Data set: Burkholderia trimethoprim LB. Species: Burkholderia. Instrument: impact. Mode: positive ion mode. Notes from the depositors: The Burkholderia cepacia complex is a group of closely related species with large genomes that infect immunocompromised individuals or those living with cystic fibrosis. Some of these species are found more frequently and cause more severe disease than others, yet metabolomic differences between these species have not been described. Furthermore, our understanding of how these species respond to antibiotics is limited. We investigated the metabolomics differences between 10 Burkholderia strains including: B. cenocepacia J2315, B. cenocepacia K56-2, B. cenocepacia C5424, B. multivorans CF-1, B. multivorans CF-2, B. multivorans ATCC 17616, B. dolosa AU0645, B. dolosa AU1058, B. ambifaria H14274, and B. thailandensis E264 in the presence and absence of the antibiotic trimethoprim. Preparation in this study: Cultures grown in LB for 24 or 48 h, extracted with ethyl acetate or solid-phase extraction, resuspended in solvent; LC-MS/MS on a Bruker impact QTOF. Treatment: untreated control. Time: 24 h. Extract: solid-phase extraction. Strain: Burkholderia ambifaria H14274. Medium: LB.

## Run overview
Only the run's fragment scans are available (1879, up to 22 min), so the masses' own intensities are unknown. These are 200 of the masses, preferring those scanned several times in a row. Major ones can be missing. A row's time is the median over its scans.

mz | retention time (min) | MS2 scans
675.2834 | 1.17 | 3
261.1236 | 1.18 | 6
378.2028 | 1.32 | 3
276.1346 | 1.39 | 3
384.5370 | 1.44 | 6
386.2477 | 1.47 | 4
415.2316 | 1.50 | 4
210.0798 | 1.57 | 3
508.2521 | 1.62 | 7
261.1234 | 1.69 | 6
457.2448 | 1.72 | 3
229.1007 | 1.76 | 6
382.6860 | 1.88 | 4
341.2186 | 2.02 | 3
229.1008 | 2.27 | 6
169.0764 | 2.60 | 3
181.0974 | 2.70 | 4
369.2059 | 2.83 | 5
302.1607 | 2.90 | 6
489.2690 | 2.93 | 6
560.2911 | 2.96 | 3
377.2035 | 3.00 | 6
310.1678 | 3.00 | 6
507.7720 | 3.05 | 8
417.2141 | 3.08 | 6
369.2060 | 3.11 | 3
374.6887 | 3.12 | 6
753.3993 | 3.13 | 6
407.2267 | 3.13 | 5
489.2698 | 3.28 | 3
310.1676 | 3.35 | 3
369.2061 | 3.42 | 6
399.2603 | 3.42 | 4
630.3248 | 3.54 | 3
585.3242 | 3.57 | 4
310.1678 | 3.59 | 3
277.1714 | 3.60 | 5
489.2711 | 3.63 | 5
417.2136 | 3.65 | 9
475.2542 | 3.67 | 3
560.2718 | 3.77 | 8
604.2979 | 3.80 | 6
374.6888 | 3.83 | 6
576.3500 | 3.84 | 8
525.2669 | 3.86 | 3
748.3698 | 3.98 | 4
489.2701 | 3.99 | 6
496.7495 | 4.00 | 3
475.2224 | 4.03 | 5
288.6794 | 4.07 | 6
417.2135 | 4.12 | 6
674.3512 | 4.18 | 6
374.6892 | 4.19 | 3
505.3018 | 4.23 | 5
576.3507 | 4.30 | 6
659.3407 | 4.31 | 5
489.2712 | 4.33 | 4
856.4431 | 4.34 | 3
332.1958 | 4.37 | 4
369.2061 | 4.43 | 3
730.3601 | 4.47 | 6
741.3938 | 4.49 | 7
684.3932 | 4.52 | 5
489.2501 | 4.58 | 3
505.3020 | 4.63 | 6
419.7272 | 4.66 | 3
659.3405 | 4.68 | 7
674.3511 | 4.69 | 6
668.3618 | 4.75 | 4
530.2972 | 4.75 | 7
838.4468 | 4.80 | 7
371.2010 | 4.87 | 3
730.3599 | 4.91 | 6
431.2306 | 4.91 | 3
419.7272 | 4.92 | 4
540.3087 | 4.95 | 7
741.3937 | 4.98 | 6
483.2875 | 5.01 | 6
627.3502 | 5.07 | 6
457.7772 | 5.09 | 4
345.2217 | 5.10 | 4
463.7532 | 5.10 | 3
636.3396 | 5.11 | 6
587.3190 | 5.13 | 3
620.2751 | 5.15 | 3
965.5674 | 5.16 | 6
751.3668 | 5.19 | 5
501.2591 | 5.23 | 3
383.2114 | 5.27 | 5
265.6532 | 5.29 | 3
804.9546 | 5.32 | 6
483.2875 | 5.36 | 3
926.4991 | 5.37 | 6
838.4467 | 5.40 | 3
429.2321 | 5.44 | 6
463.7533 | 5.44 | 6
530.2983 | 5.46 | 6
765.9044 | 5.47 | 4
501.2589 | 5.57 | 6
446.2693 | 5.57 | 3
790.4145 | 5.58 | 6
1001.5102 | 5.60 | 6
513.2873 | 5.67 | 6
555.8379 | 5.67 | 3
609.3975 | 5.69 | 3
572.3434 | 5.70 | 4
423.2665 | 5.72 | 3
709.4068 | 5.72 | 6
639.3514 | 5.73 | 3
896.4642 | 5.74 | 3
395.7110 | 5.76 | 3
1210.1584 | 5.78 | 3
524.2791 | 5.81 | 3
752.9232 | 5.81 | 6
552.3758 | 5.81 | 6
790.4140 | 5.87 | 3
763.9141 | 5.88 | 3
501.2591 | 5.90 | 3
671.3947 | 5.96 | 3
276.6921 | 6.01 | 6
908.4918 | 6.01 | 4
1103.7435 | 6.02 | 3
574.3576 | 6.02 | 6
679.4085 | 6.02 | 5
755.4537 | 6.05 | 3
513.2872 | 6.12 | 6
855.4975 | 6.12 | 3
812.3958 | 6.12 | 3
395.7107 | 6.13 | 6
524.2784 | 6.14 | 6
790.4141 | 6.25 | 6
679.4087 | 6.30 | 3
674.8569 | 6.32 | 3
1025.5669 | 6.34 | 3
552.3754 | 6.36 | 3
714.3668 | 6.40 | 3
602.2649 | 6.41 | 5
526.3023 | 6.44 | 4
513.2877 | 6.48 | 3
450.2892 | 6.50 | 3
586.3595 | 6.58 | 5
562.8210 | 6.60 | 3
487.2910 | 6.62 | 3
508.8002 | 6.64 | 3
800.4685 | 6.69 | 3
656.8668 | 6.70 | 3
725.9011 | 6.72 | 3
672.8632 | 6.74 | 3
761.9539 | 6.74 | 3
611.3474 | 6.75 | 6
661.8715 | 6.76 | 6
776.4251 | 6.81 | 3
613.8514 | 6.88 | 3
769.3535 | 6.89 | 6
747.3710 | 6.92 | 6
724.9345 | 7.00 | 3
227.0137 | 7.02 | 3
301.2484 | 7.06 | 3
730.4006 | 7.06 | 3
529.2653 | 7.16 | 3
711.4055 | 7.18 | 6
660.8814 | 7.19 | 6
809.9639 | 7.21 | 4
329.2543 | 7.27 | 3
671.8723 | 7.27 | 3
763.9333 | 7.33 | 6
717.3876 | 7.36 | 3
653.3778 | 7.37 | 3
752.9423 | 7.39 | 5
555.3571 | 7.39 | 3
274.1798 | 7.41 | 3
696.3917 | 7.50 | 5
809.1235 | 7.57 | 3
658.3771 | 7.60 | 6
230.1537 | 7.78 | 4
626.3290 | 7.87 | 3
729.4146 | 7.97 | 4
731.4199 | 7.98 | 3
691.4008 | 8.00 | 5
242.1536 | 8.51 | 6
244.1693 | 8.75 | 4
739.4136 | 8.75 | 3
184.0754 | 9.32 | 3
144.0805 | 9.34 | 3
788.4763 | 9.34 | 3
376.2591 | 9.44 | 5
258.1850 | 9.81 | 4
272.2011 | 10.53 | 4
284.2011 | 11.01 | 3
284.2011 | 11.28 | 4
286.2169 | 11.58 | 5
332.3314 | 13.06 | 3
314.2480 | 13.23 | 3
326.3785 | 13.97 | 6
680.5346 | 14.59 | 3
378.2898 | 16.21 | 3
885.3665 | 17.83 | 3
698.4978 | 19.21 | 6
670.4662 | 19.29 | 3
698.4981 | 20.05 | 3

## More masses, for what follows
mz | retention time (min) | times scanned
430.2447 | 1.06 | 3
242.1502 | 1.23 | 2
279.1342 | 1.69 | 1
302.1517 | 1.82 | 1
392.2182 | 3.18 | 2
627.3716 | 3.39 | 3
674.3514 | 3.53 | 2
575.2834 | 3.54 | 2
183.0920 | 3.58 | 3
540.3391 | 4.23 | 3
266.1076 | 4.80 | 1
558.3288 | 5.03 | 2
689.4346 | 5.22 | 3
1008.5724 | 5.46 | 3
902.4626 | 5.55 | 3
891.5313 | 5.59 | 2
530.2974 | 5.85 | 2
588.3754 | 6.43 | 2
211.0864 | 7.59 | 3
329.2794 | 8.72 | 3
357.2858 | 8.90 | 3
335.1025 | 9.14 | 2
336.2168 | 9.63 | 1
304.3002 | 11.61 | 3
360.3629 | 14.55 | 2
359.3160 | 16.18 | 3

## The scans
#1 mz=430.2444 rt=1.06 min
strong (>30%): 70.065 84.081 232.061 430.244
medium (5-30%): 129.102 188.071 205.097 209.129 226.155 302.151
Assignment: [M+H]+ of C22H31N5O4; probably NCCCCC(N)C(=O)N1CCCC1C(=O)NC(Cc1c[nH]c2ccccc12)C(=O)O or a near isomer.
Peak assignments:
- m/z 430.244 C22H32N5O4+ precursor
- m/z 302.151 C16H20N3O3+
- m/z 226.155 C11H20N3O2+
- m/z 209.129 C11H17N2O2+
- m/z 205.097 C11H13N2O2+
- m/z 188.071 C11H10NO2+
- m/z 129.102 C6H13N2O+
- m/z 84.081 C5H10N+
- m/z 70.065 C4H8N+

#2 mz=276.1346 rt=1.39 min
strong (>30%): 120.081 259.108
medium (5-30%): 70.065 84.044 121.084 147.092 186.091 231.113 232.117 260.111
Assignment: [M+H]+ of C14H17N3O3; probably Cyclo(S-Phe-S-Gln), NC(=O)CCC1NC(=O)C(Cc2ccccc2)NC1=O or a near isomer. Likely class: Carboxylic acids and derivatives.
Peak assignments:
- m/z 259.108 C14H15N2O3+ (loss of NH3)
- m/z 231.113 C13H15N2O2+ (loss of CH3NO)
- m/z 186.091 C12H12NO+ (loss of C2H6N2O2)
- m/z 147.092 C9H11N2+
- m/z 120.081 C8H10N+
- m/z 84.044 C4H6NO+
- m/z 70.065 C4H8N+

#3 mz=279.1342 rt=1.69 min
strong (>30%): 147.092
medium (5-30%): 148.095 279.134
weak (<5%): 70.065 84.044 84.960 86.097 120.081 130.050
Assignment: [M+H]+ of C14H18N2O4, probably alpha-ribazole, Cc1cc2ncn(C3OC(CO)C(O)C3O)c2cc1C.
Peak assignments:
- m/z 279.134 C14H19N2O4+ precursor
- m/z 147.092 C9H11N2+ from *n1cnc2cc(C)c(C)cc21
- m/z 70.065 C4H8N+
Ranked candidates for C14H18N2O4 [M+H]+:
- alpha-ribazole, Cc1cc2ncn(C3OC(CO)C(O)C3O)c2cc1C, p=0.81
- other, p=0.19

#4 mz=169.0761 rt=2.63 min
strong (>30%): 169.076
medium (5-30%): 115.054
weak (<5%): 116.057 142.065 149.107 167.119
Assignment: Tentatively Norharman, c1ccc2c(c1)[nH]c1cnccc12 (C11H8N2, [M+H]+).
Peak assignments:
- m/z 169.076 C11H9N2+ precursor
- m/z 142.065 C10H8N+ (loss of HCN)
- m/z 115.054 C9H7+ (loss of C2H2N2)
Ranked candidates for C11H8N2 [M+H]+:
- Norharman, c1ccc2c(c1)[nH]c1cnccc12, p=0.55
- 5-Carboline, c1ccc2c(c1)[nH]c1ccncc12, p=0.04
- other, p=0.41

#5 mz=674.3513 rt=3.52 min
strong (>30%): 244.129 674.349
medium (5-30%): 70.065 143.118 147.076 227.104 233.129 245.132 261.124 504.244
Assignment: Tentatively CC(N)C(=O)NC(C(=O)N1CCCC1C(=O)NC(Cc1ccc(O)cc1)C(=O)N1CCCC1C(=O)NC(CCC(N)=O)C(=O)O)C(C)C or a related isomer (C32H47N7O9, [M+H]+). Likely class: Carboxylic acids and derivatives.
Peak assignments:
- m/z 674.349 C32H48N7O9+ precursor
- m/z 504.244 C24H34N5O7+
- m/z 261.124 C14H17N2O3+
- m/z 233.129 C13H17N2O2+
- m/z 147.076 C5H11N2O3+
- m/z 143.118 C7H15N2O+
- m/z 70.065 C4H8N+

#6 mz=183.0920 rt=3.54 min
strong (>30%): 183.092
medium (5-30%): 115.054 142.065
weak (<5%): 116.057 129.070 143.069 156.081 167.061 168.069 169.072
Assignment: [M+H]+, C12H10N2, Cc1nccc2c1[nH]c1ccccc12, Harman [level 2].
Peak assignments:
- m/z 183.092 C12H11N2+ precursor
- m/z 168.069 C11H8N2+•
- m/z 167.061 C11H7N2+ (loss of CH4)
- m/z 156.081 C11H10N+ (loss of HCN)
- m/z 142.065 C10H8N+ (loss of C2H3N)
- m/z 129.070 C10H9+ (loss of C2H2N2)
- m/z 115.054 C9H7+ (loss of C3H4N2)

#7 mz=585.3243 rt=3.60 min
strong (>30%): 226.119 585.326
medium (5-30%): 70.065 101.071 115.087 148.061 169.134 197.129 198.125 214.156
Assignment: Tentatively CC(C)CC(NC(=O)C(CCC(N)=O)NC(=O)C1CCCN1C(=O)C(N)C(C)C)C(=O)NC(CCC(=O)O)C(=O)O or a related isomer (C26H44N6O9, [M+H]+). Likely class: Polypeptides.
Peak assignments:
- m/z 585.326 C26H45N6O9+ precursor
- m/z 226.119 C10H16N3O3+
- m/z 214.156 C10H20N3O2+
- m/z 197.129 C10H17N2O2+
- m/z 169.134 C9H17N2O+
- m/z 148.061 C5H10NO4+
- m/z 115.087 C5H11N2O+
- m/z 101.071 C4H9N2O+
- m/z 70.065 C4H8N+
Ranked candidates for C26H44N6O9 [M+H]+:
- CC(C)CC(NC(=O)C(CCC(N)=O)NC(=O)C1CCCN1C(=O)C(N)C(C)C)C(=O)NC(CCC(=O)O)C(=O)O, p=0.13
- other, p=0.87

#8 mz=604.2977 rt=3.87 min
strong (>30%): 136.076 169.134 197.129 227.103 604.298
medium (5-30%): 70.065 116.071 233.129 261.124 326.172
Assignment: [M+H]+ of C29H41N5O9; probably beta-casochemotide-1, CC(C)C(NC(=O)C1CCCN1C(=O)C(N)Cc1ccc(O)cc1)C(=O)NC(CCC(=O)O)C(=O)N1CCCC1C(=O)O or a near isomer.
Peak assignments:
- m/z 604.298 C29H42N5O9+ precursor
- m/z 326.172 C15H24N3O5+
- m/z 261.124 C14H17N2O3+
- m/z 233.129 C13H17N2O2+
- m/z 227.103 C10H15N2O4+
- m/z 197.129 C10H17N2O2+
- m/z 169.134 C9H17N2O+
- m/z 136.076 C8H10NO+
- m/z 116.071 C5H10NO2+
- m/z 70.065 C4H8N+

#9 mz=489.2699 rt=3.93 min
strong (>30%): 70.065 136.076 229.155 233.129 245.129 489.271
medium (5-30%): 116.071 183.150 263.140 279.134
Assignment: Tentatively CC(C)CC(N)C(=O)N1CCCC1C(=O)NC(Cc1ccc(O)cc1)C(=O)N1CCCC1C(=O)O or a related isomer (C25H36N4O6, [M+H]+).
Peak assignments:
- m/z 489.271 C25H37N4O6+ precursor
- m/z 279.134 C14H19N2O4+
- m/z 263.140 C14H19N2O3+
- m/z 245.129 C14H17N2O2+
- m/z 233.129 C13H17N2O2+
- m/z 229.155 C11H21N2O3+
- m/z 136.076 C8H10NO+
- m/z 116.071 C5H10NO2+
- m/z 70.065 C4H8N+
Ranked candidates for C25H36N4O6 [M+H]+:
- CC(C)CC(N)C(=O)N1CCCC1C(=O)NC(Cc1ccc(O)cc1)C(=O)N1CCCC1C(=O)O, p=0.11
- other, p=0.89

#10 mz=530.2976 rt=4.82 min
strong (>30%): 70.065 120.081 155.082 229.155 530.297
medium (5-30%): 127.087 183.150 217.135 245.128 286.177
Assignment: Tentatively CCC(C)C(NC(=O)C1CCCN1C(=O)CNC(=O)C1CCCN1C(=O)C(N)Cc1ccccc1)C(=O)O or a related isomer (C27H39N5O6, [M+H]+).
Peak assignments:
- m/z 530.297 C27H40N5O6+ precursor
- m/z 286.177 C13H24N3O4+
- m/z 245.128 C14H17N2O2+
- m/z 229.155 C11H21N2O3+
- m/z 217.135 C13H17N2O+
- m/z 155.082 C7H11N2O2+
- m/z 127.087 C6H11N2O+
- m/z 120.081 C8H10N+
- m/z 70.065 C4H8N+
Ranked candidates for C27H39N5O6 [M+H]+:
- CCC(C)C(NC(=O)C1CCCN1C(=O)CNC(=O)C1CCCN1C(=O)C(N)Cc1ccccc1)C(=O)O, p=0.40
- CC(C)CC(NC(=O)C1CCCN1C(=O)CNC(=O)C1CCCN1C(=O)C(N)Cc1ccccc1)C(=O)O (in silico), p=0.04
- other, p=0.56

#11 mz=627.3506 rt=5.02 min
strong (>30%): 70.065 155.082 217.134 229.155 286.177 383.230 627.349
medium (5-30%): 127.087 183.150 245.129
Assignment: [M+H]+ of C32H46N6O7; probably Isoleucine, L-prolyl-phenylalanyl-prolylglycyl-prolyl-, CCC(C)C(NC(=O)C1CCCN1C(=O)CNC(=O)C1CCCN1C(=O)C(Cc1ccccc1)NC(=O)C1CCCN1)C(=O)O or a near isomer.
Peak assignments:
- m/z 627.349 C32H47N6O7+ precursor
- m/z 383.230 C18H31N4O5+
- m/z 286.177 C13H24N3O4+
- m/z 245.129 C14H17N2O2+
- m/z 229.155 C11H21N2O3+
- m/z 217.134 C13H17N2O+
- m/z 155.082 C7H11N2O2+
- m/z 127.087 C6H11N2O+
- m/z 70.065 C4H8N+

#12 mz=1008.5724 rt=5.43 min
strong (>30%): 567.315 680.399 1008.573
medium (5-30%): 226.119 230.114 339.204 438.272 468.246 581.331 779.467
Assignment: Tentatively CCC(C)C(NC(=O)C(CCC(=O)O)NC(=O)C(CC(C)C)NC(=O)C(CCC(N)=O)NC(=O)C1CCCN1C(=O)C(N)C(C)C)C(=O)NC(C(=O)N1CCCC1C(=O)NC(CC(N)=O)C(=O)O)C(C)C or a related isomer (C46H77N11O14, [M+H]+).
Peak assignments:
- m/z 1008.573 C46H78N11O14+ precursor
- m/z 226.119 C10H16N3O3+
Ranked candidates for C46H77N11O14 [M+H]+:
- CCC(C)C(NC(=O)C(CCC(=O)O)NC(=O)C(CC(C)C)NC(=O)C(CCC(N)=O)NC(=O)C1CCCN1C(=O)C(N)C(C)C)C(=O)NC(C(=O)N1CCCC1C(=O)NC(CC(N)=O)C(=O)O)C(C)C, p=0.26
- other, p=0.74

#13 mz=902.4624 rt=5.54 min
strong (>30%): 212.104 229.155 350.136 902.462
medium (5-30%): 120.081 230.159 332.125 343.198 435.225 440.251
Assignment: Tentatively CCC(C)C(NC(=O)C1CCCN1C(=O)C(CC(N)=O)NC(=O)C1CCCN1C(=O)C(NC(=O)C(CC(=O)O)NC(=O)C(CO)NC(=O)C(N)Cc1ccccc1)C(C)CC)C(=O)O or a related isomer (C42H63N9O13, [M+H]+). Likely class: Peptidomimetics.
Peak assignments:
- m/z 902.462 C42H64N9O13+ precursor
- m/z 229.155 C11H21N2O3+
- m/z 212.104 C9H14N3O3+
- m/z 120.081 C8H10N+
Ranked candidates for C42H63N9O13 [M+H]+:
- CCC(C)C(NC(=O)C1CCCN1C(=O)C(CC(N)=O)NC(=O)C1CCCN1C(=O)C(NC(=O)C(CC(=O)O)NC(=O)C(CO)NC(=O)C(N)Cc1ccccc1)C(C)CC)C(=O)O, p=0.15
- other, p=0.85

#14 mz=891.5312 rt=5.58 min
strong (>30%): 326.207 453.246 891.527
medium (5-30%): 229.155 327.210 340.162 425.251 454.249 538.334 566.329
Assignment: Tentatively CCC(C)C(NC(=O)C(CC(N)=O)NC(=O)C(CCC(N)=O)NC(=O)C1CCCN1C(=O)C(N)CC(C)C)C(=O)N1CCCC1C(=O)N1CCCC1C(=O)NC(CC(C)C)C(=O)O or a related isomer (C42H70N10O11, [M+H]+).
Peak assignments:
- m/z 891.527 C42H71N10O11+ precursor
- m/z 229.155 C11H21N2O3+
Ranked candidates for C42H70N10O11 [M+H]+:
- CCC(C)C(NC(=O)C(CC(N)=O)NC(=O)C(CCC(N)=O)NC(=O)C1CCCN1C(=O)C(N)CC(C)C)C(=O)N1CCCC1C(=O)N1CCCC1C(=O)NC(CC(C)C)C(=O)O, p=0.14
- other, p=0.86

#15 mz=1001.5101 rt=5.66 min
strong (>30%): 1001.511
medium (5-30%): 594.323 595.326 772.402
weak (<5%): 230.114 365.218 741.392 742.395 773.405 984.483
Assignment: Tentatively CCC(C)C(NC(=O)C1CCCN1C(=O)CNC(=O)C1CCCN1C(=O)C(Cc1ccccc1)NC(=O)C1CCCN1C(=O)C(N)Cc1ccc(O)cc1)C(=O)N1CCCC1C(=O)NC(CC(N)=O)C(=O)O or a related isomer (C50H68N10O12, [M+H]+).
Peak assignments:
- m/z 1001.511 C50H69N10O12+ precursor
- m/z 984.483 C50H66N9O12+ (loss of NH3)
Ranked candidates for C50H68N10O12 [M+H]+:
- CCC(C)C(NC(=O)C1CCCN1C(=O)CNC(=O)C1CCCN1C(=O)C(Cc1ccccc1)NC(=O)C1CCCN1C(=O)C(N)Cc1ccc(O)cc1)C(=O)N1CCCC1C(=O)NC(CC(N)=O)C(=O)O, p=0.26
- other, p=0.74

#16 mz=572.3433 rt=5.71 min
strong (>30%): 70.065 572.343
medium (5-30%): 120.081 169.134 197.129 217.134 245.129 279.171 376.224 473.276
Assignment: Tentatively CC(C)CC(NC(=O)C(Cc1ccccc1)NC(=O)C1CCCN1C(=O)C1CCCN1C(=O)C(N)C(C)C)C(=O)O or a related isomer (C30H45N5O6, [M+H]+).
Peak assignments:
- m/z 572.343 C30H46N5O6+ precursor
- m/z 473.276 C25H37N4O5+ (loss of C5H9NO)
- m/z 376.224 C20H30N3O4+
- m/z 279.171 C15H23N2O3+
- m/z 245.129 C14H17N2O2+
- m/z 217.134 C13H17N2O+
- m/z 197.129 C10H17N2O2+
- m/z 169.134 C9H17N2O+
- m/z 120.081 C8H10N+
- m/z 70.065 C4H8N+

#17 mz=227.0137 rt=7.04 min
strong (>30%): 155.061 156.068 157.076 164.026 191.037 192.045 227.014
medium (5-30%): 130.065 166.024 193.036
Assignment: [M+H]+ of C10H8Cl2N2, probably aminopyrrolnitrin, Nc1c(Cl)cccc1-c1c[nH]cc1Cl.
Peak assignments:
- m/z 227.014 C10H9Cl2N2+ precursor
- m/z 192.045 C10H9ClN2+•
- m/z 191.037 C10H8ClN2+ (loss of HCl)
- m/z 164.026 C9H7ClN+ (loss of CH2ClN)
- m/z 157.076 C10H9N2+ (loss of Cl2)
- m/z 130.065 C9H8N+ (loss of CHCl2N)
Ranked candidates for C10H8Cl2N2 [M+H]+:
- aminopyrrolnitrin, Nc1c(Cl)cccc1-c1c[nH]cc1Cl, p=0.72
- other, p=0.28

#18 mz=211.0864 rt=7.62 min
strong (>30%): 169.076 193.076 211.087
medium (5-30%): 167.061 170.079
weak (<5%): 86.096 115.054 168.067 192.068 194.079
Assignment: C13H10N2O, seen as [M+H]+; assigned to 1-acetyl beta carboline, CC(=O)c1nccc2c1[nH]c1ccccc12. Likely class: Harmala alkaloids.
Peak assignments:
- m/z 211.087 C13H11N2O+ precursor
- m/z 193.076 C13H9N2+ (loss of H2O)
- m/z 169.076 C11H9N2+ (loss of C2H2O)
- m/z 167.061 C11H7N2+ (loss of C2H4O)
- m/z 115.054 C9H7+ (loss of C4H4N2O)
Ranked candidates for C13H10N2O [M+H]+:
- 1-acetyl beta carboline, CC(=O)c1nccc2c1[nH]c1ccccc12, p=0.94
- other, p=0.06

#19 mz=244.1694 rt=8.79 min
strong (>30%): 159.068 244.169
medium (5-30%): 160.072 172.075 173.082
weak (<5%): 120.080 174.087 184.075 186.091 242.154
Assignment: C16H21NO, seen as [M+H]+; assigned to HHQ, CCCCCCCc1cc(=O)c2ccccc2[nH]1.
Peak assignments:
- m/z 244.169 C16H22NO+ precursor
- m/z 172.075 C11H10NO+ from *CCc1cc(=O)c2ccccc2[nH]1
- m/z 159.068 C10H9NO+•
Ranked candidates for C16H21NO [M+H]+:
- HHQ, CCCCCCCc1cc(=O)c2ccccc2[nH]1, p=1.00
- other, p=0.00

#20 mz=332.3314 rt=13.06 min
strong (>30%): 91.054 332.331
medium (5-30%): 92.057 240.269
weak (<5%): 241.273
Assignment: [M]+ of C23H42N: Benzyl-dimethyl-tetradecylammonium, CCCCCCCCCCCCCC[N+](C)(C)Cc1ccccc1, or an isomer much like it. Likely class: Benzene and substituted derivatives.
Peak assignments:
- m/z 332.331 C23H42N+ precursor
- m/z 240.269 C16H34N+ (loss of C7H8)
- m/z 91.054 C7H7+

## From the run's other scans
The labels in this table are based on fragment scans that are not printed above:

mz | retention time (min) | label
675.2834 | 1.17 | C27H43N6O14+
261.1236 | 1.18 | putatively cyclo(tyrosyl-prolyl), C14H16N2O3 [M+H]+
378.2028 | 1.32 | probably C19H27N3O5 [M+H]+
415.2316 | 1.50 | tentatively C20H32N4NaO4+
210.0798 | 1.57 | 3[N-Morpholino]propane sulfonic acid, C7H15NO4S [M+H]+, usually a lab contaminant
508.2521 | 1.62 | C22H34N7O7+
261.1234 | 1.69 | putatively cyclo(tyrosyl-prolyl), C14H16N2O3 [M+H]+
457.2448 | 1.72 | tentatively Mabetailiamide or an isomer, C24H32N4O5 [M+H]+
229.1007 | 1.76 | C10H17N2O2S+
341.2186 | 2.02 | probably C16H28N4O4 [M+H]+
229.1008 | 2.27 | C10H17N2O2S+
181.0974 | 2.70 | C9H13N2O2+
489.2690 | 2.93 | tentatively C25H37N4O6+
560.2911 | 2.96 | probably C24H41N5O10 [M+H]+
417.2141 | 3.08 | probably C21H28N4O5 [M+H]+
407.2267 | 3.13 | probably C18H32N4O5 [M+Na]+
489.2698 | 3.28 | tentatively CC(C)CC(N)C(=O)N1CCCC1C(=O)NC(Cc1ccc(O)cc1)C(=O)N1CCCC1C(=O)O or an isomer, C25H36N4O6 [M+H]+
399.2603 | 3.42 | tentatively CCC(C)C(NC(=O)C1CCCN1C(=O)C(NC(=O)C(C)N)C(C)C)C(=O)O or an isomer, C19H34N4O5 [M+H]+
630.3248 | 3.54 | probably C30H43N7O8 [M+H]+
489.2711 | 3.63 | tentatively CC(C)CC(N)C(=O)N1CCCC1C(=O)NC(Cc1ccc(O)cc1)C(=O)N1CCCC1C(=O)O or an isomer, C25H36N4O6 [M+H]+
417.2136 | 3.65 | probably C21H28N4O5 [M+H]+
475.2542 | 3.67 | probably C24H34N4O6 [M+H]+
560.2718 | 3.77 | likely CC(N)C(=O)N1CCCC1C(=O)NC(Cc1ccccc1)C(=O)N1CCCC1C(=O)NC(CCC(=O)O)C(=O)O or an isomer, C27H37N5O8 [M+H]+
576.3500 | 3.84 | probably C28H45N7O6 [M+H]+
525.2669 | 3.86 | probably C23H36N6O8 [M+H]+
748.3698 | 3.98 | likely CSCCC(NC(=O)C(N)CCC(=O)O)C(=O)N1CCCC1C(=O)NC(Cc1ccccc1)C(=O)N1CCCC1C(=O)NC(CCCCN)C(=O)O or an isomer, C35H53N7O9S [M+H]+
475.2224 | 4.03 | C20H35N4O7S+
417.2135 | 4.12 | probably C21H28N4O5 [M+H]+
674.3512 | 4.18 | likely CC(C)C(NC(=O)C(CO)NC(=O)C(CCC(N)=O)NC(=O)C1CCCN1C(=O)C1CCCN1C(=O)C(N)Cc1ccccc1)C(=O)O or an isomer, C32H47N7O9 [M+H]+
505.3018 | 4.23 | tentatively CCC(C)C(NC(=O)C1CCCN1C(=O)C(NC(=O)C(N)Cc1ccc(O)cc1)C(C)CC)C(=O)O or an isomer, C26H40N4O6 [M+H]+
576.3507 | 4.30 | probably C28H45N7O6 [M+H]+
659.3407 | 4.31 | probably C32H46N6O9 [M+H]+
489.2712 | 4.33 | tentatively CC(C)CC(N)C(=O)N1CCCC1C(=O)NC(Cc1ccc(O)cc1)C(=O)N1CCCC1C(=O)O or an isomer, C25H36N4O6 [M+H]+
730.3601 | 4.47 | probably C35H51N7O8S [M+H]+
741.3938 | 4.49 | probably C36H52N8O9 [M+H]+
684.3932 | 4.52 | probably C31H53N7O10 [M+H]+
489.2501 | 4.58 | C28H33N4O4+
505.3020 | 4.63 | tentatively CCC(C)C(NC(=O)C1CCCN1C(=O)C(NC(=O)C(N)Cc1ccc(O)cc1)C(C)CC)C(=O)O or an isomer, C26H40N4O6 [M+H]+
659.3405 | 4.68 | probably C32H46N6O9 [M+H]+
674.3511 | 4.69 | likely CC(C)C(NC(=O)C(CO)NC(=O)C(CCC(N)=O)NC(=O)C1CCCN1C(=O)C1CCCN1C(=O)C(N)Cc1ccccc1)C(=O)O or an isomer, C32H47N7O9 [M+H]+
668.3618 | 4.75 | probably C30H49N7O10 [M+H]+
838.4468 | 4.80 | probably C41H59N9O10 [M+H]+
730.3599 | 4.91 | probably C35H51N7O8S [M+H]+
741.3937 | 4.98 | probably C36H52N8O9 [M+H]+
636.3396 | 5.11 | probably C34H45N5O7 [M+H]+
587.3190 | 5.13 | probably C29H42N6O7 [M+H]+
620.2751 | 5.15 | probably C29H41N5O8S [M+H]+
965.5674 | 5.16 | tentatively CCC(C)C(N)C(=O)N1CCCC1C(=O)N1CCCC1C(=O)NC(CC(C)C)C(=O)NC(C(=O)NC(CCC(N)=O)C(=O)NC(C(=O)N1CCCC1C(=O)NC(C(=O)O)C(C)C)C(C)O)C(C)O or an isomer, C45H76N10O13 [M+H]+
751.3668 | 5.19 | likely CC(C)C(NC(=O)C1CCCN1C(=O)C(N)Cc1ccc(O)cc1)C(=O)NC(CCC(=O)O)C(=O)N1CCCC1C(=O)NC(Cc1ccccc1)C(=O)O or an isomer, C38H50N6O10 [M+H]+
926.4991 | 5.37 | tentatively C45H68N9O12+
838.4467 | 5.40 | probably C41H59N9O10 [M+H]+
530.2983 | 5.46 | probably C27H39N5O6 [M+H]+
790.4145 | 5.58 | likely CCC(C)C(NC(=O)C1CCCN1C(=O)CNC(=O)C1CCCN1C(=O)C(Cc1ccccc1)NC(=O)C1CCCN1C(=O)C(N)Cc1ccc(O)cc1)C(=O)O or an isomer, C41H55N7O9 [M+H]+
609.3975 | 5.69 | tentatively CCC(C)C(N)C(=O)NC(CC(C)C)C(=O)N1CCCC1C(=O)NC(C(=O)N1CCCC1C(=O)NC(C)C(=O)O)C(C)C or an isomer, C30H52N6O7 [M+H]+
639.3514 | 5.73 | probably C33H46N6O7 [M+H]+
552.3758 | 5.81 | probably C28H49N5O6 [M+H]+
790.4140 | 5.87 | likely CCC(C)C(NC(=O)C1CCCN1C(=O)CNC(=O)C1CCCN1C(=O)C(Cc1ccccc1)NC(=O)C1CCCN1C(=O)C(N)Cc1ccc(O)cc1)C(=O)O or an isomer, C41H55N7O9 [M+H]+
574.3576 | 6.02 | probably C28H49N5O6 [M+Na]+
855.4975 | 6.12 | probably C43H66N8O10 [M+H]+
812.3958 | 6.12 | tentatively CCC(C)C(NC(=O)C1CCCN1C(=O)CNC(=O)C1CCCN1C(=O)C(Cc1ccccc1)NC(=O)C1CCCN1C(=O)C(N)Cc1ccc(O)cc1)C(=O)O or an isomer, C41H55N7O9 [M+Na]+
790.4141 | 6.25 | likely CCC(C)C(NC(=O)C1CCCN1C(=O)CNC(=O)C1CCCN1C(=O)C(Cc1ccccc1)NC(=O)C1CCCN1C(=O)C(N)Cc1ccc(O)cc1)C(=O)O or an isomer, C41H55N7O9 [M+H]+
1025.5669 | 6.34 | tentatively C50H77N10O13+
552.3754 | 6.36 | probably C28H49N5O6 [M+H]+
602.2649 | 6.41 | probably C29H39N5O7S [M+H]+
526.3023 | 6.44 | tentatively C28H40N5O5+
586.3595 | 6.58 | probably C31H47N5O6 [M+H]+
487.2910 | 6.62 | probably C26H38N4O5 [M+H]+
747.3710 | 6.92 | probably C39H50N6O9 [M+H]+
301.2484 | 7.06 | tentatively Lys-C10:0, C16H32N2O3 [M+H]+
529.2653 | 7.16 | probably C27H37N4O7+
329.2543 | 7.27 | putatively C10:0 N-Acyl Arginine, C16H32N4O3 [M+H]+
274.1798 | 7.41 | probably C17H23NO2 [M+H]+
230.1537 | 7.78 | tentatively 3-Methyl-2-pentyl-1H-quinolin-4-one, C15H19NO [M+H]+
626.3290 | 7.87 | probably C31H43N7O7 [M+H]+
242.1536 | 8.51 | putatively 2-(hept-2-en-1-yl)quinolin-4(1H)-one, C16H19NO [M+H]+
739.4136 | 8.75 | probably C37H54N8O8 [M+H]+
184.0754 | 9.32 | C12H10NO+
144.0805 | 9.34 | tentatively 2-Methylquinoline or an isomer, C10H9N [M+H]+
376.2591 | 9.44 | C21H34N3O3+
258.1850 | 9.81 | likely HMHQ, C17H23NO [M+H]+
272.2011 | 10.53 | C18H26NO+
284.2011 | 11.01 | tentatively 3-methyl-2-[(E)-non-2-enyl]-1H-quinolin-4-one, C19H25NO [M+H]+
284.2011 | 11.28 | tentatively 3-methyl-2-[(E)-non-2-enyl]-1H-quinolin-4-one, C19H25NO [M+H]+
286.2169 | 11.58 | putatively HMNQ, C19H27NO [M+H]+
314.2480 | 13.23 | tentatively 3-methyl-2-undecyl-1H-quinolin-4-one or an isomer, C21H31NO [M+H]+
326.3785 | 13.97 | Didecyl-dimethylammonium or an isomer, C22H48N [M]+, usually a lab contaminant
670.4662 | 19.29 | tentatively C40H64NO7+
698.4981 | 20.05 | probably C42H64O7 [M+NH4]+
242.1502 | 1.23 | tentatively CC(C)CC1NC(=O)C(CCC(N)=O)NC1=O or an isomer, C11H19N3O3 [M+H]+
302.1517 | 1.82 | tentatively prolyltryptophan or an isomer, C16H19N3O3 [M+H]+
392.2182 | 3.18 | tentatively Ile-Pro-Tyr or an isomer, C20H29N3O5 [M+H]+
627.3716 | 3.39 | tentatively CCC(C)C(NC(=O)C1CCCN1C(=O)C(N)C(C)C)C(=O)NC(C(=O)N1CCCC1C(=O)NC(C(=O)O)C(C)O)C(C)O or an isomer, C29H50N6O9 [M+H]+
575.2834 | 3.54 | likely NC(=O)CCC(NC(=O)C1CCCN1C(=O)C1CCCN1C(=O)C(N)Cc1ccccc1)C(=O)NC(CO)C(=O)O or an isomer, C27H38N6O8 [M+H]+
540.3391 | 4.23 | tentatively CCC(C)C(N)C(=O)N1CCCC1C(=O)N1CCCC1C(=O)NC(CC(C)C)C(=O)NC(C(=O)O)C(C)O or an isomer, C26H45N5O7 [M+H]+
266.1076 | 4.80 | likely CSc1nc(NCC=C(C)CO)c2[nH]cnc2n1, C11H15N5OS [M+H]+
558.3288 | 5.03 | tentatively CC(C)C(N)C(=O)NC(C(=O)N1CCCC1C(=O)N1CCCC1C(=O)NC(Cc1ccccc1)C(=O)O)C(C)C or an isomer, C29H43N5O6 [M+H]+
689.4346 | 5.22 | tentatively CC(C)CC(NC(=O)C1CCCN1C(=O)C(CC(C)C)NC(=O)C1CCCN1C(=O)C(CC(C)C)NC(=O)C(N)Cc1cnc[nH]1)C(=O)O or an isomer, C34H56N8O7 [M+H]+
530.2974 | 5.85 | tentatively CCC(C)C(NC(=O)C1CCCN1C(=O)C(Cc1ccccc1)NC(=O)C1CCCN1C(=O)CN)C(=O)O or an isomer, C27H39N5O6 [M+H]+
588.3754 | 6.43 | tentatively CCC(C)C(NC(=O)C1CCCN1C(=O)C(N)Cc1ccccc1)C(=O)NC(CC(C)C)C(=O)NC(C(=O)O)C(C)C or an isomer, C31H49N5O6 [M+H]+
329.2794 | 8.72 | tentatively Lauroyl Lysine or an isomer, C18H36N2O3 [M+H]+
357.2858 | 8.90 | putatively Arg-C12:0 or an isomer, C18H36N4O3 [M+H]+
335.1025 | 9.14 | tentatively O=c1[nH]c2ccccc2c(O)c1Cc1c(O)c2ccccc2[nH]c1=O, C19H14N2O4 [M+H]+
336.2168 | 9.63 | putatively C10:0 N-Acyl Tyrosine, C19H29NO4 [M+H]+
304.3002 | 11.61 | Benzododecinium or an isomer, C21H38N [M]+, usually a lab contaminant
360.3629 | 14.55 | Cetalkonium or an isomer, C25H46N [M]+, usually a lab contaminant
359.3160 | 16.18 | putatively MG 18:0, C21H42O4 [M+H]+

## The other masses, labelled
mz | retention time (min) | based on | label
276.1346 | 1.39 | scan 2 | likely Cyclo(S-Phe-S-Gln) or an isomer, C14H17N3O3 [M+H]+
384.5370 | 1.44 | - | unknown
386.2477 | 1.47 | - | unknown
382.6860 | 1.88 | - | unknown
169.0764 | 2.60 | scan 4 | tentatively Norharman, C11H8N2 [M+H]+
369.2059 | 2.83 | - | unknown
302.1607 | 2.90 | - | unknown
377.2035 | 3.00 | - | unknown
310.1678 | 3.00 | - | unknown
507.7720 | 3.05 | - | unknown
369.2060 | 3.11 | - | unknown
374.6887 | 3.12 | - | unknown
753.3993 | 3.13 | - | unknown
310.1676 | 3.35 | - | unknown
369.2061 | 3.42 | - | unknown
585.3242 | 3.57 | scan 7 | tentatively CC(C)CC(NC(=O)C(CCC(N)=O)NC(=O)C1CCCN1C(=O)C(N)C(C)C)C(=O)NC(CCC(=O)O)C(=O)O or an isomer, C26H44N6O9 [M+H]+
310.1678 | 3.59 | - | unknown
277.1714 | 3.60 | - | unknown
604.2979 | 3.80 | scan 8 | likely beta-casochemotide-1 or an isomer, C29H41N5O9 [M+H]+
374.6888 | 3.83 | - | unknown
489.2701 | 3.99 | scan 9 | tentatively CC(C)CC(N)C(=O)N1CCCC1C(=O)NC(Cc1ccc(O)cc1)C(=O)N1CCCC1C(=O)O or an isomer, C25H36N4O6 [M+H]+
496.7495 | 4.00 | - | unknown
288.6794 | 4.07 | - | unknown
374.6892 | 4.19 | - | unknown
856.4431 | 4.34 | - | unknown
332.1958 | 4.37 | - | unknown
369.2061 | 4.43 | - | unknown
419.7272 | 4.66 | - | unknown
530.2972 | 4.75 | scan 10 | tentatively CCC(C)C(NC(=O)C1CCCN1C(=O)CNC(=O)C1CCCN1C(=O)C(N)Cc1ccccc1)C(=O)O or an isomer, C27H39N5O6 [M+H]+
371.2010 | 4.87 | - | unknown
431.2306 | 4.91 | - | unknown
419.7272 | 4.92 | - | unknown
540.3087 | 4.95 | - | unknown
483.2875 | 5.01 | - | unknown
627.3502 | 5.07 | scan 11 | likely Isoleucine, L-prolyl-phenylalanyl-prolylglycyl-prolyl- or an isomer, C32H46N6O7 [M+H]+
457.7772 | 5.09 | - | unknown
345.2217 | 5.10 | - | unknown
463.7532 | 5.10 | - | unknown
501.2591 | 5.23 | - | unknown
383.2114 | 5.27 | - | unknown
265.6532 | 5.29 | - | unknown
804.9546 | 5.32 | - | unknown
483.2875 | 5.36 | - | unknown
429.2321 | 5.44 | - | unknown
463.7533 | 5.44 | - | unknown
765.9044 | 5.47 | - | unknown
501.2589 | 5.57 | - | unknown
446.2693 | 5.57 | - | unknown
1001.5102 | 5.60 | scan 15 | tentatively CCC(C)C(NC(=O)C1CCCN1C(=O)CNC(=O)C1CCCN1C(=O)C(Cc1ccccc1)NC(=O)C1CCCN1C(=O)C(N)Cc1ccc(O)cc1)C(=O)N1CCCC1C(=O)NC(CC(N)=O)C(=O)O or an isomer, C50H68N10O12 [M+H]+
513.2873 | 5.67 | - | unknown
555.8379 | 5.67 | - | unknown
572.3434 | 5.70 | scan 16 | tentatively CC(C)CC(NC(=O)C(Cc1ccccc1)NC(=O)C1CCCN1C(=O)C1CCCN1C(=O)C(N)C(C)C)C(=O)O or an isomer, C30H45N5O6 [M+H]+
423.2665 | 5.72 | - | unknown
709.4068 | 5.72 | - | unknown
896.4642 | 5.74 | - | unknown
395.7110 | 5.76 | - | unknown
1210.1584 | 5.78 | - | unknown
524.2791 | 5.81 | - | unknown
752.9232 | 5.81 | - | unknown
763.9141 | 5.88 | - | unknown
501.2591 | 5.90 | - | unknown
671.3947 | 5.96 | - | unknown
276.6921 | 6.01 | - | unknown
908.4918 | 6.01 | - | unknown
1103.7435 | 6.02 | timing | probably [2M+H]+ of the molecule that gives 574.3576 (C28H49N5O6)
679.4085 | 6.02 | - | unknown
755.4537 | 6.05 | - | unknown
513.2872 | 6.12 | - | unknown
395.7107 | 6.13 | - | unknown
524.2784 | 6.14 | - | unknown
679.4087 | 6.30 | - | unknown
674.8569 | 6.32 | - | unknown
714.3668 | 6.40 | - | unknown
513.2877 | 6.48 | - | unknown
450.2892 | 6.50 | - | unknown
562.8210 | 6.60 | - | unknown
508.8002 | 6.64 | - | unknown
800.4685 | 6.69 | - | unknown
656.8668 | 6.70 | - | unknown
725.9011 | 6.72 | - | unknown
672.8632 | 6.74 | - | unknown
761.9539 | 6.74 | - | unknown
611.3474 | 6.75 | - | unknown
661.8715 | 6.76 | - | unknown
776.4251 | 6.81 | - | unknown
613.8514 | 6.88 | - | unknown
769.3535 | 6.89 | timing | probably [M+Na]+ of the molecule that gives 747.3710 (C39H50N6O9)
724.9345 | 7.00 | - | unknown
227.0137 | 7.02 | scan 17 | likely aminopyrrolnitrin, C10H8Cl2N2 [M+H]+
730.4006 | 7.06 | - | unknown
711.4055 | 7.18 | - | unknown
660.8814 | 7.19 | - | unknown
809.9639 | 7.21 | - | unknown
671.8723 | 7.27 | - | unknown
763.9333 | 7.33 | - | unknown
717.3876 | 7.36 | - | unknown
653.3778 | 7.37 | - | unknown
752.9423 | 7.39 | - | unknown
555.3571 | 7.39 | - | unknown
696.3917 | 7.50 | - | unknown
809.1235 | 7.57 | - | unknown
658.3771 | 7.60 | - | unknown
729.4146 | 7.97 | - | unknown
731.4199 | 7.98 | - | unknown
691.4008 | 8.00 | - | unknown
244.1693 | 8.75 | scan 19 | HHQ, C16H21NO [M+H]+
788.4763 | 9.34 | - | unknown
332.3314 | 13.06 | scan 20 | Benzyl-dimethyl-tetradecylammonium or an isomer, C23H42N [M]+, usually a lab contaminant
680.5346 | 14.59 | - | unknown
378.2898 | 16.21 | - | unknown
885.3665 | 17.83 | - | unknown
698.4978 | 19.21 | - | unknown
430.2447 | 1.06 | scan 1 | likely NCCCCC(N)C(=O)N1CCCC1C(=O)NC(Cc1c[nH]c2ccccc12)C(=O)O or an isomer, C22H31N5O4 [M+H]+
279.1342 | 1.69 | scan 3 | likely alpha-ribazole, C14H18N2O4 [M+H]+
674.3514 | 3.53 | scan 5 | tentatively CC(N)C(=O)NC(C(=O)N1CCCC1C(=O)NC(Cc1ccc(O)cc1)C(=O)N1CCCC1C(=O)NC(CCC(N)=O)C(=O)O)C(C)C or an isomer, C32H47N7O9 [M+H]+
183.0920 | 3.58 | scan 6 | putatively Harman, C12H10N2 [M+H]+
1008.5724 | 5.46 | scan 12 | tentatively CCC(C)C(NC(=O)C(CCC(=O)O)NC(=O)C(CC(C)C)NC(=O)C(CCC(N)=O)NC(=O)C1CCCN1C(=O)C(N)C(C)C)C(=O)NC(C(=O)N1CCCC1C(=O)NC(CC(N)=O)C(=O)O)C(C)C or an isomer, C46H77N11O14 [M+H]+
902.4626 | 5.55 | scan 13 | tentatively CCC(C)C(NC(=O)C1CCCN1C(=O)C(CC(N)=O)NC(=O)C1CCCN1C(=O)C(NC(=O)C(CC(=O)O)NC(=O)C(CO)NC(=O)C(N)Cc1ccccc1)C(C)CC)C(=O)O or an isomer, C42H63N9O13 [M+H]+
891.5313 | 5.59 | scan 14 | tentatively CCC(C)C(NC(=O)C(CC(N)=O)NC(=O)C(CCC(N)=O)NC(=O)C1CCCN1C(=O)C(N)CC(C)C)C(=O)N1CCCC1C(=O)N1CCCC1C(=O)NC(CC(C)C)C(=O)O or an isomer, C42H70N10O11 [M+H]+
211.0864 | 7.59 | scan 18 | 1-acetyl beta carboline, C13H10N2O [M+H]+

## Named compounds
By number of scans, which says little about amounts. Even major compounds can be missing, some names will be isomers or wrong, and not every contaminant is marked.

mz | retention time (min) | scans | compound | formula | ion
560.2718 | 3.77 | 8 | likely CC(N)C(=O)N1CCCC1C(=O)NC(Cc1ccccc1)C(=O)N1CCCC1C(=O)NC(CCC(=O)O)C(=O)O or an isomer | C27H37N5O8 | [M+H]+
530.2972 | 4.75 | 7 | tentatively CCC(C)C(NC(=O)C1CCCN1C(=O)CNC(=O)C1CCCN1C(=O)C(N)Cc1ccccc1)C(=O)O or an isomer | C27H39N5O6 | [M+H]+
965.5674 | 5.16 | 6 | tentatively CCC(C)C(N)C(=O)N1CCCC1C(=O)N1CCCC1C(=O)NC(CC(C)C)C(=O)NC(C(=O)NC(CCC(N)=O)C(=O)NC(C(=O)N1CCCC1C(=O)NC(C(=O)O)C(C)C)C(C)O)C(C)O or an isomer | C45H76N10O13 | [M+H]+
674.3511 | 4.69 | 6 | likely CC(C)C(NC(=O)C(CO)NC(=O)C(CCC(N)=O)NC(=O)C1CCCN1C(=O)C1CCCN1C(=O)C(N)Cc1ccccc1)C(=O)O or an isomer | C32H47N7O9 | [M+H]+
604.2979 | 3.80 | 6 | likely beta-casochemotide-1 or an isomer | C29H41N5O9 | [M+H]+
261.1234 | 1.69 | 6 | putatively cyclo(tyrosyl-prolyl) | C14H16N2O3 | [M+H]+
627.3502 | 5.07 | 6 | likely Isoleucine, L-prolyl-phenylalanyl-prolylglycyl-prolyl- or an isomer | C32H46N6O7 | [M+H]+
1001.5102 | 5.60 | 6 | tentatively CCC(C)C(NC(=O)C1CCCN1C(=O)CNC(=O)C1CCCN1C(=O)C(Cc1ccccc1)NC(=O)C1CCCN1C(=O)C(N)Cc1ccc(O)cc1)C(=O)N1CCCC1C(=O)NC(CC(N)=O)C(=O)O or an isomer | C50H68N10O12 | [M+H]+
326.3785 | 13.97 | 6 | Didecyl-dimethylammonium or an isomer, usually a lab contaminant | C22H48N | [M]+
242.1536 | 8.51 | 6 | putatively 2-(hept-2-en-1-yl)quinolin-4(1H)-one | C16H19NO | [M+H]+
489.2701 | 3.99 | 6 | tentatively CC(C)CC(N)C(=O)N1CCCC1C(=O)NC(Cc1ccc(O)cc1)C(=O)N1CCCC1C(=O)O or an isomer | C25H36N4O6 | [M+H]+
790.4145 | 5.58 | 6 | likely CCC(C)C(NC(=O)C1CCCN1C(=O)CNC(=O)C1CCCN1C(=O)C(Cc1ccccc1)NC(=O)C1CCCN1C(=O)C(N)Cc1ccc(O)cc1)C(=O)O or an isomer | C41H55N7O9 | [M+H]+
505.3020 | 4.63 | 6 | tentatively CCC(C)C(NC(=O)C1CCCN1C(=O)C(NC(=O)C(N)Cc1ccc(O)cc1)C(C)CC)C(=O)O or an isomer | C26H40N4O6 | [M+H]+
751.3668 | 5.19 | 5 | likely CC(C)C(NC(=O)C1CCCN1C(=O)C(N)Cc1ccc(O)cc1)C(=O)NC(CCC(=O)O)C(=O)N1CCCC1C(=O)NC(Cc1ccccc1)C(=O)O or an isomer | C38H50N6O10 | [M+H]+
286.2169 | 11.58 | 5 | putatively HMNQ | C19H27NO | [M+H]+
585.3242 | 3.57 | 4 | tentatively CC(C)CC(NC(=O)C(CCC(N)=O)NC(=O)C1CCCN1C(=O)C(N)C(C)C)C(=O)NC(CCC(=O)O)C(=O)O or an isomer | C26H44N6O9 | [M+H]+
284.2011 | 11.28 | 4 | tentatively 3-methyl-2-[(E)-non-2-enyl]-1H-quinolin-4-one | C19H25NO | [M+H]+
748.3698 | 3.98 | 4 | likely CSCCC(NC(=O)C(N)CCC(=O)O)C(=O)N1CCCC1C(=O)NC(Cc1ccccc1)C(=O)N1CCCC1C(=O)NC(CCCCN)C(=O)O or an isomer | C35H53N7O9S | [M+H]+
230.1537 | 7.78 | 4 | tentatively 3-Methyl-2-pentyl-1H-quinolin-4-one | C15H19NO | [M+H]+
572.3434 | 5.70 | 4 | tentatively CC(C)CC(NC(=O)C(Cc1ccccc1)NC(=O)C1CCCN1C(=O)C1CCCN1C(=O)C(N)C(C)C)C(=O)O or an isomer | C30H45N5O6 | [M+H]+
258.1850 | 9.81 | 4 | likely HMHQ | C17H23NO | [M+H]+
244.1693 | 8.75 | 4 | HHQ | C16H21NO | [M+H]+
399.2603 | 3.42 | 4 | tentatively CCC(C)C(NC(=O)C1CCCN1C(=O)C(NC(=O)C(C)N)C(C)C)C(=O)O or an isomer | C19H34N4O5 | [M+H]+
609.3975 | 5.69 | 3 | tentatively CCC(C)C(N)C(=O)NC(CC(C)C)C(=O)N1CCCC1C(=O)NC(C(=O)N1CCCC1C(=O)NC(C)C(=O)O)C(C)C or an isomer | C30H52N6O7 | [M+H]+
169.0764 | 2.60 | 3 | tentatively Norharman | C11H8N2 | [M+H]+
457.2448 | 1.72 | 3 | tentatively Mabetailiamide or an isomer | C24H32N4O5 | [M+H]+
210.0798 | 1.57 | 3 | 3[N-Morpholino]propane sulfonic acid, usually a lab contaminant | C7H15NO4S | [M+H]+
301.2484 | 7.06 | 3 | tentatively Lys-C10:0 | C16H32N2O3 | [M+H]+
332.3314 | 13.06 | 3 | Benzyl-dimethyl-tetradecylammonium or an isomer, usually a lab contaminant | C23H42N | [M]+
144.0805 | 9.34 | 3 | tentatively 2-Methylquinoline or an isomer | C10H9N | [M+H]+
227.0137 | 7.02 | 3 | likely aminopyrrolnitrin | C10H8Cl2N2 | [M+H]+
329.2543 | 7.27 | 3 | putatively C10:0 N-Acyl Arginine | C16H32N4O3 | [M+H]+
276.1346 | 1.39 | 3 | likely Cyclo(S-Phe-S-Gln) or an isomer | C14H17N3O3 | [M+H]+
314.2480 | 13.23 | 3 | tentatively 3-methyl-2-undecyl-1H-quinolin-4-one or an isomer | C21H31NO | [M+H]+
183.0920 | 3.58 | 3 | putatively Harman | C12H10N2 | [M+H]+
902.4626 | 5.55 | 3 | tentatively CCC(C)C(NC(=O)C1CCCN1C(=O)C(CC(N)=O)NC(=O)C1CCCN1C(=O)C(NC(=O)C(CC(=O)O)NC(=O)C(CO)NC(=O)C(N)Cc1ccccc1)C(C)CC)C(=O)O or an isomer | C42H63N9O13 | [M+H]+
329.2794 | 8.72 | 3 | tentatively Lauroyl Lysine or an isomer | C18H36N2O3 | [M+H]+
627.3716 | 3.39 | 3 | tentatively CCC(C)C(NC(=O)C1CCCN1C(=O)C(N)C(C)C)C(=O)NC(C(=O)N1CCCC1C(=O)NC(C(=O)O)C(C)O)C(C)O or an isomer | C29H50N6O9 | [M+H]+
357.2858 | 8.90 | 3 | putatively Arg-C12:0 or an isomer | C18H36N4O3 | [M+H]+
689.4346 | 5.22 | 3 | tentatively CC(C)CC(NC(=O)C1CCCN1C(=O)C(CC(C)C)NC(=O)C1CCCN1C(=O)C(CC(C)C)NC(=O)C(N)Cc1cnc[nH]1)C(=O)O or an isomer | C34H56N8O7 | [M+H]+
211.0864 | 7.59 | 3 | 1-acetyl beta carboline | C13H10N2O | [M+H]+
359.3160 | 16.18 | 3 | putatively MG 18:0 | C21H42O4 | [M+H]+
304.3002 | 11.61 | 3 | Benzododecinium or an isomer, usually a lab contaminant | C21H38N | [M]+
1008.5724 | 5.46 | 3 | tentatively CCC(C)C(NC(=O)C(CCC(=O)O)NC(=O)C(CC(C)C)NC(=O)C(CCC(N)=O)NC(=O)C1CCCN1C(=O)C(N)C(C)C)C(=O)NC(C(=O)N1CCCC1C(=O)NC(CC(N)=O)C(=O)O)C(C)C or an isomer | C46H77N11O14 | [M+H]+
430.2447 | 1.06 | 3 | likely NCCCCC(N)C(=O)N1CCCC1C(=O)NC(Cc1c[nH]c2ccccc12)C(=O)O or an isomer | C22H31N5O4 | [M+H]+
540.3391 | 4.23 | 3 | tentatively CCC(C)C(N)C(=O)N1CCCC1C(=O)N1CCCC1C(=O)NC(CC(C)C)C(=O)NC(C(=O)O)C(C)O or an isomer | C26H45N5O7 | [M+H]+
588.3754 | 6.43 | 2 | tentatively CCC(C)C(NC(=O)C1CCCN1C(=O)C(N)Cc1ccccc1)C(=O)NC(CC(C)C)C(=O)NC(C(=O)O)C(C)C or an isomer | C31H49N5O6 | [M+H]+
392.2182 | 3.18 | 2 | tentatively Ile-Pro-Tyr or an isomer | C20H29N3O5 | [M+H]+
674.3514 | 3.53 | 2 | tentatively CC(N)C(=O)NC(C(=O)N1CCCC1C(=O)NC(Cc1ccc(O)cc1)C(=O)N1CCCC1C(=O)NC(CCC(N)=O)C(=O)O)C(C)C or an isomer | C32H47N7O9 | [M+H]+
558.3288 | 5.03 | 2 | tentatively CC(C)C(N)C(=O)NC(C(=O)N1CCCC1C(=O)N1CCCC1C(=O)NC(Cc1ccccc1)C(=O)O)C(C)C or an isomer | C29H43N5O6 | [M+H]+
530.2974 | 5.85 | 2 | tentatively CCC(C)C(NC(=O)C1CCCN1C(=O)C(Cc1ccccc1)NC(=O)C1CCCN1C(=O)CN)C(=O)O or an isomer | C27H39N5O6 | [M+H]+
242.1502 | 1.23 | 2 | tentatively CC(C)CC1NC(=O)C(CCC(N)=O)NC1=O or an isomer | C11H19N3O3 | [M+H]+
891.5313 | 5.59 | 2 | tentatively CCC(C)C(NC(=O)C(CC(N)=O)NC(=O)C(CCC(N)=O)NC(=O)C1CCCN1C(=O)C(N)CC(C)C)C(=O)N1CCCC1C(=O)N1CCCC1C(=O)NC(CC(C)C)C(=O)O or an isomer | C42H70N10O11 | [M+H]+
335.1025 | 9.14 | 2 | tentatively O=c1[nH]c2ccccc2c(O)c1Cc1c(O)c2ccccc2[nH]c1=O | C19H14N2O4 | [M+H]+
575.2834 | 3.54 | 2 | likely NC(=O)CCC(NC(=O)C1CCCN1C(=O)C1CCCN1C(=O)C(N)Cc1ccccc1)C(=O)NC(CO)C(=O)O or an isomer | C27H38N6O8 | [M+H]+
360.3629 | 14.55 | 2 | Cetalkonium or an isomer, usually a lab contaminant | C25H46N | [M]+
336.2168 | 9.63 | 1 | putatively C10:0 N-Acyl Tyrosine | C19H29NO4 | [M+H]+
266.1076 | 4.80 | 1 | likely CSc1nc(NCC=C(C)CO)c2[nH]cnc2n1 | C11H15N5OS | [M+H]+
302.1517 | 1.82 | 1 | tentatively prolyltryptophan or an isomer | C16H19N3O3 | [M+H]+
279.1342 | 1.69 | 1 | likely alpha-ribazole | C14H18N2O4 | [M+H]+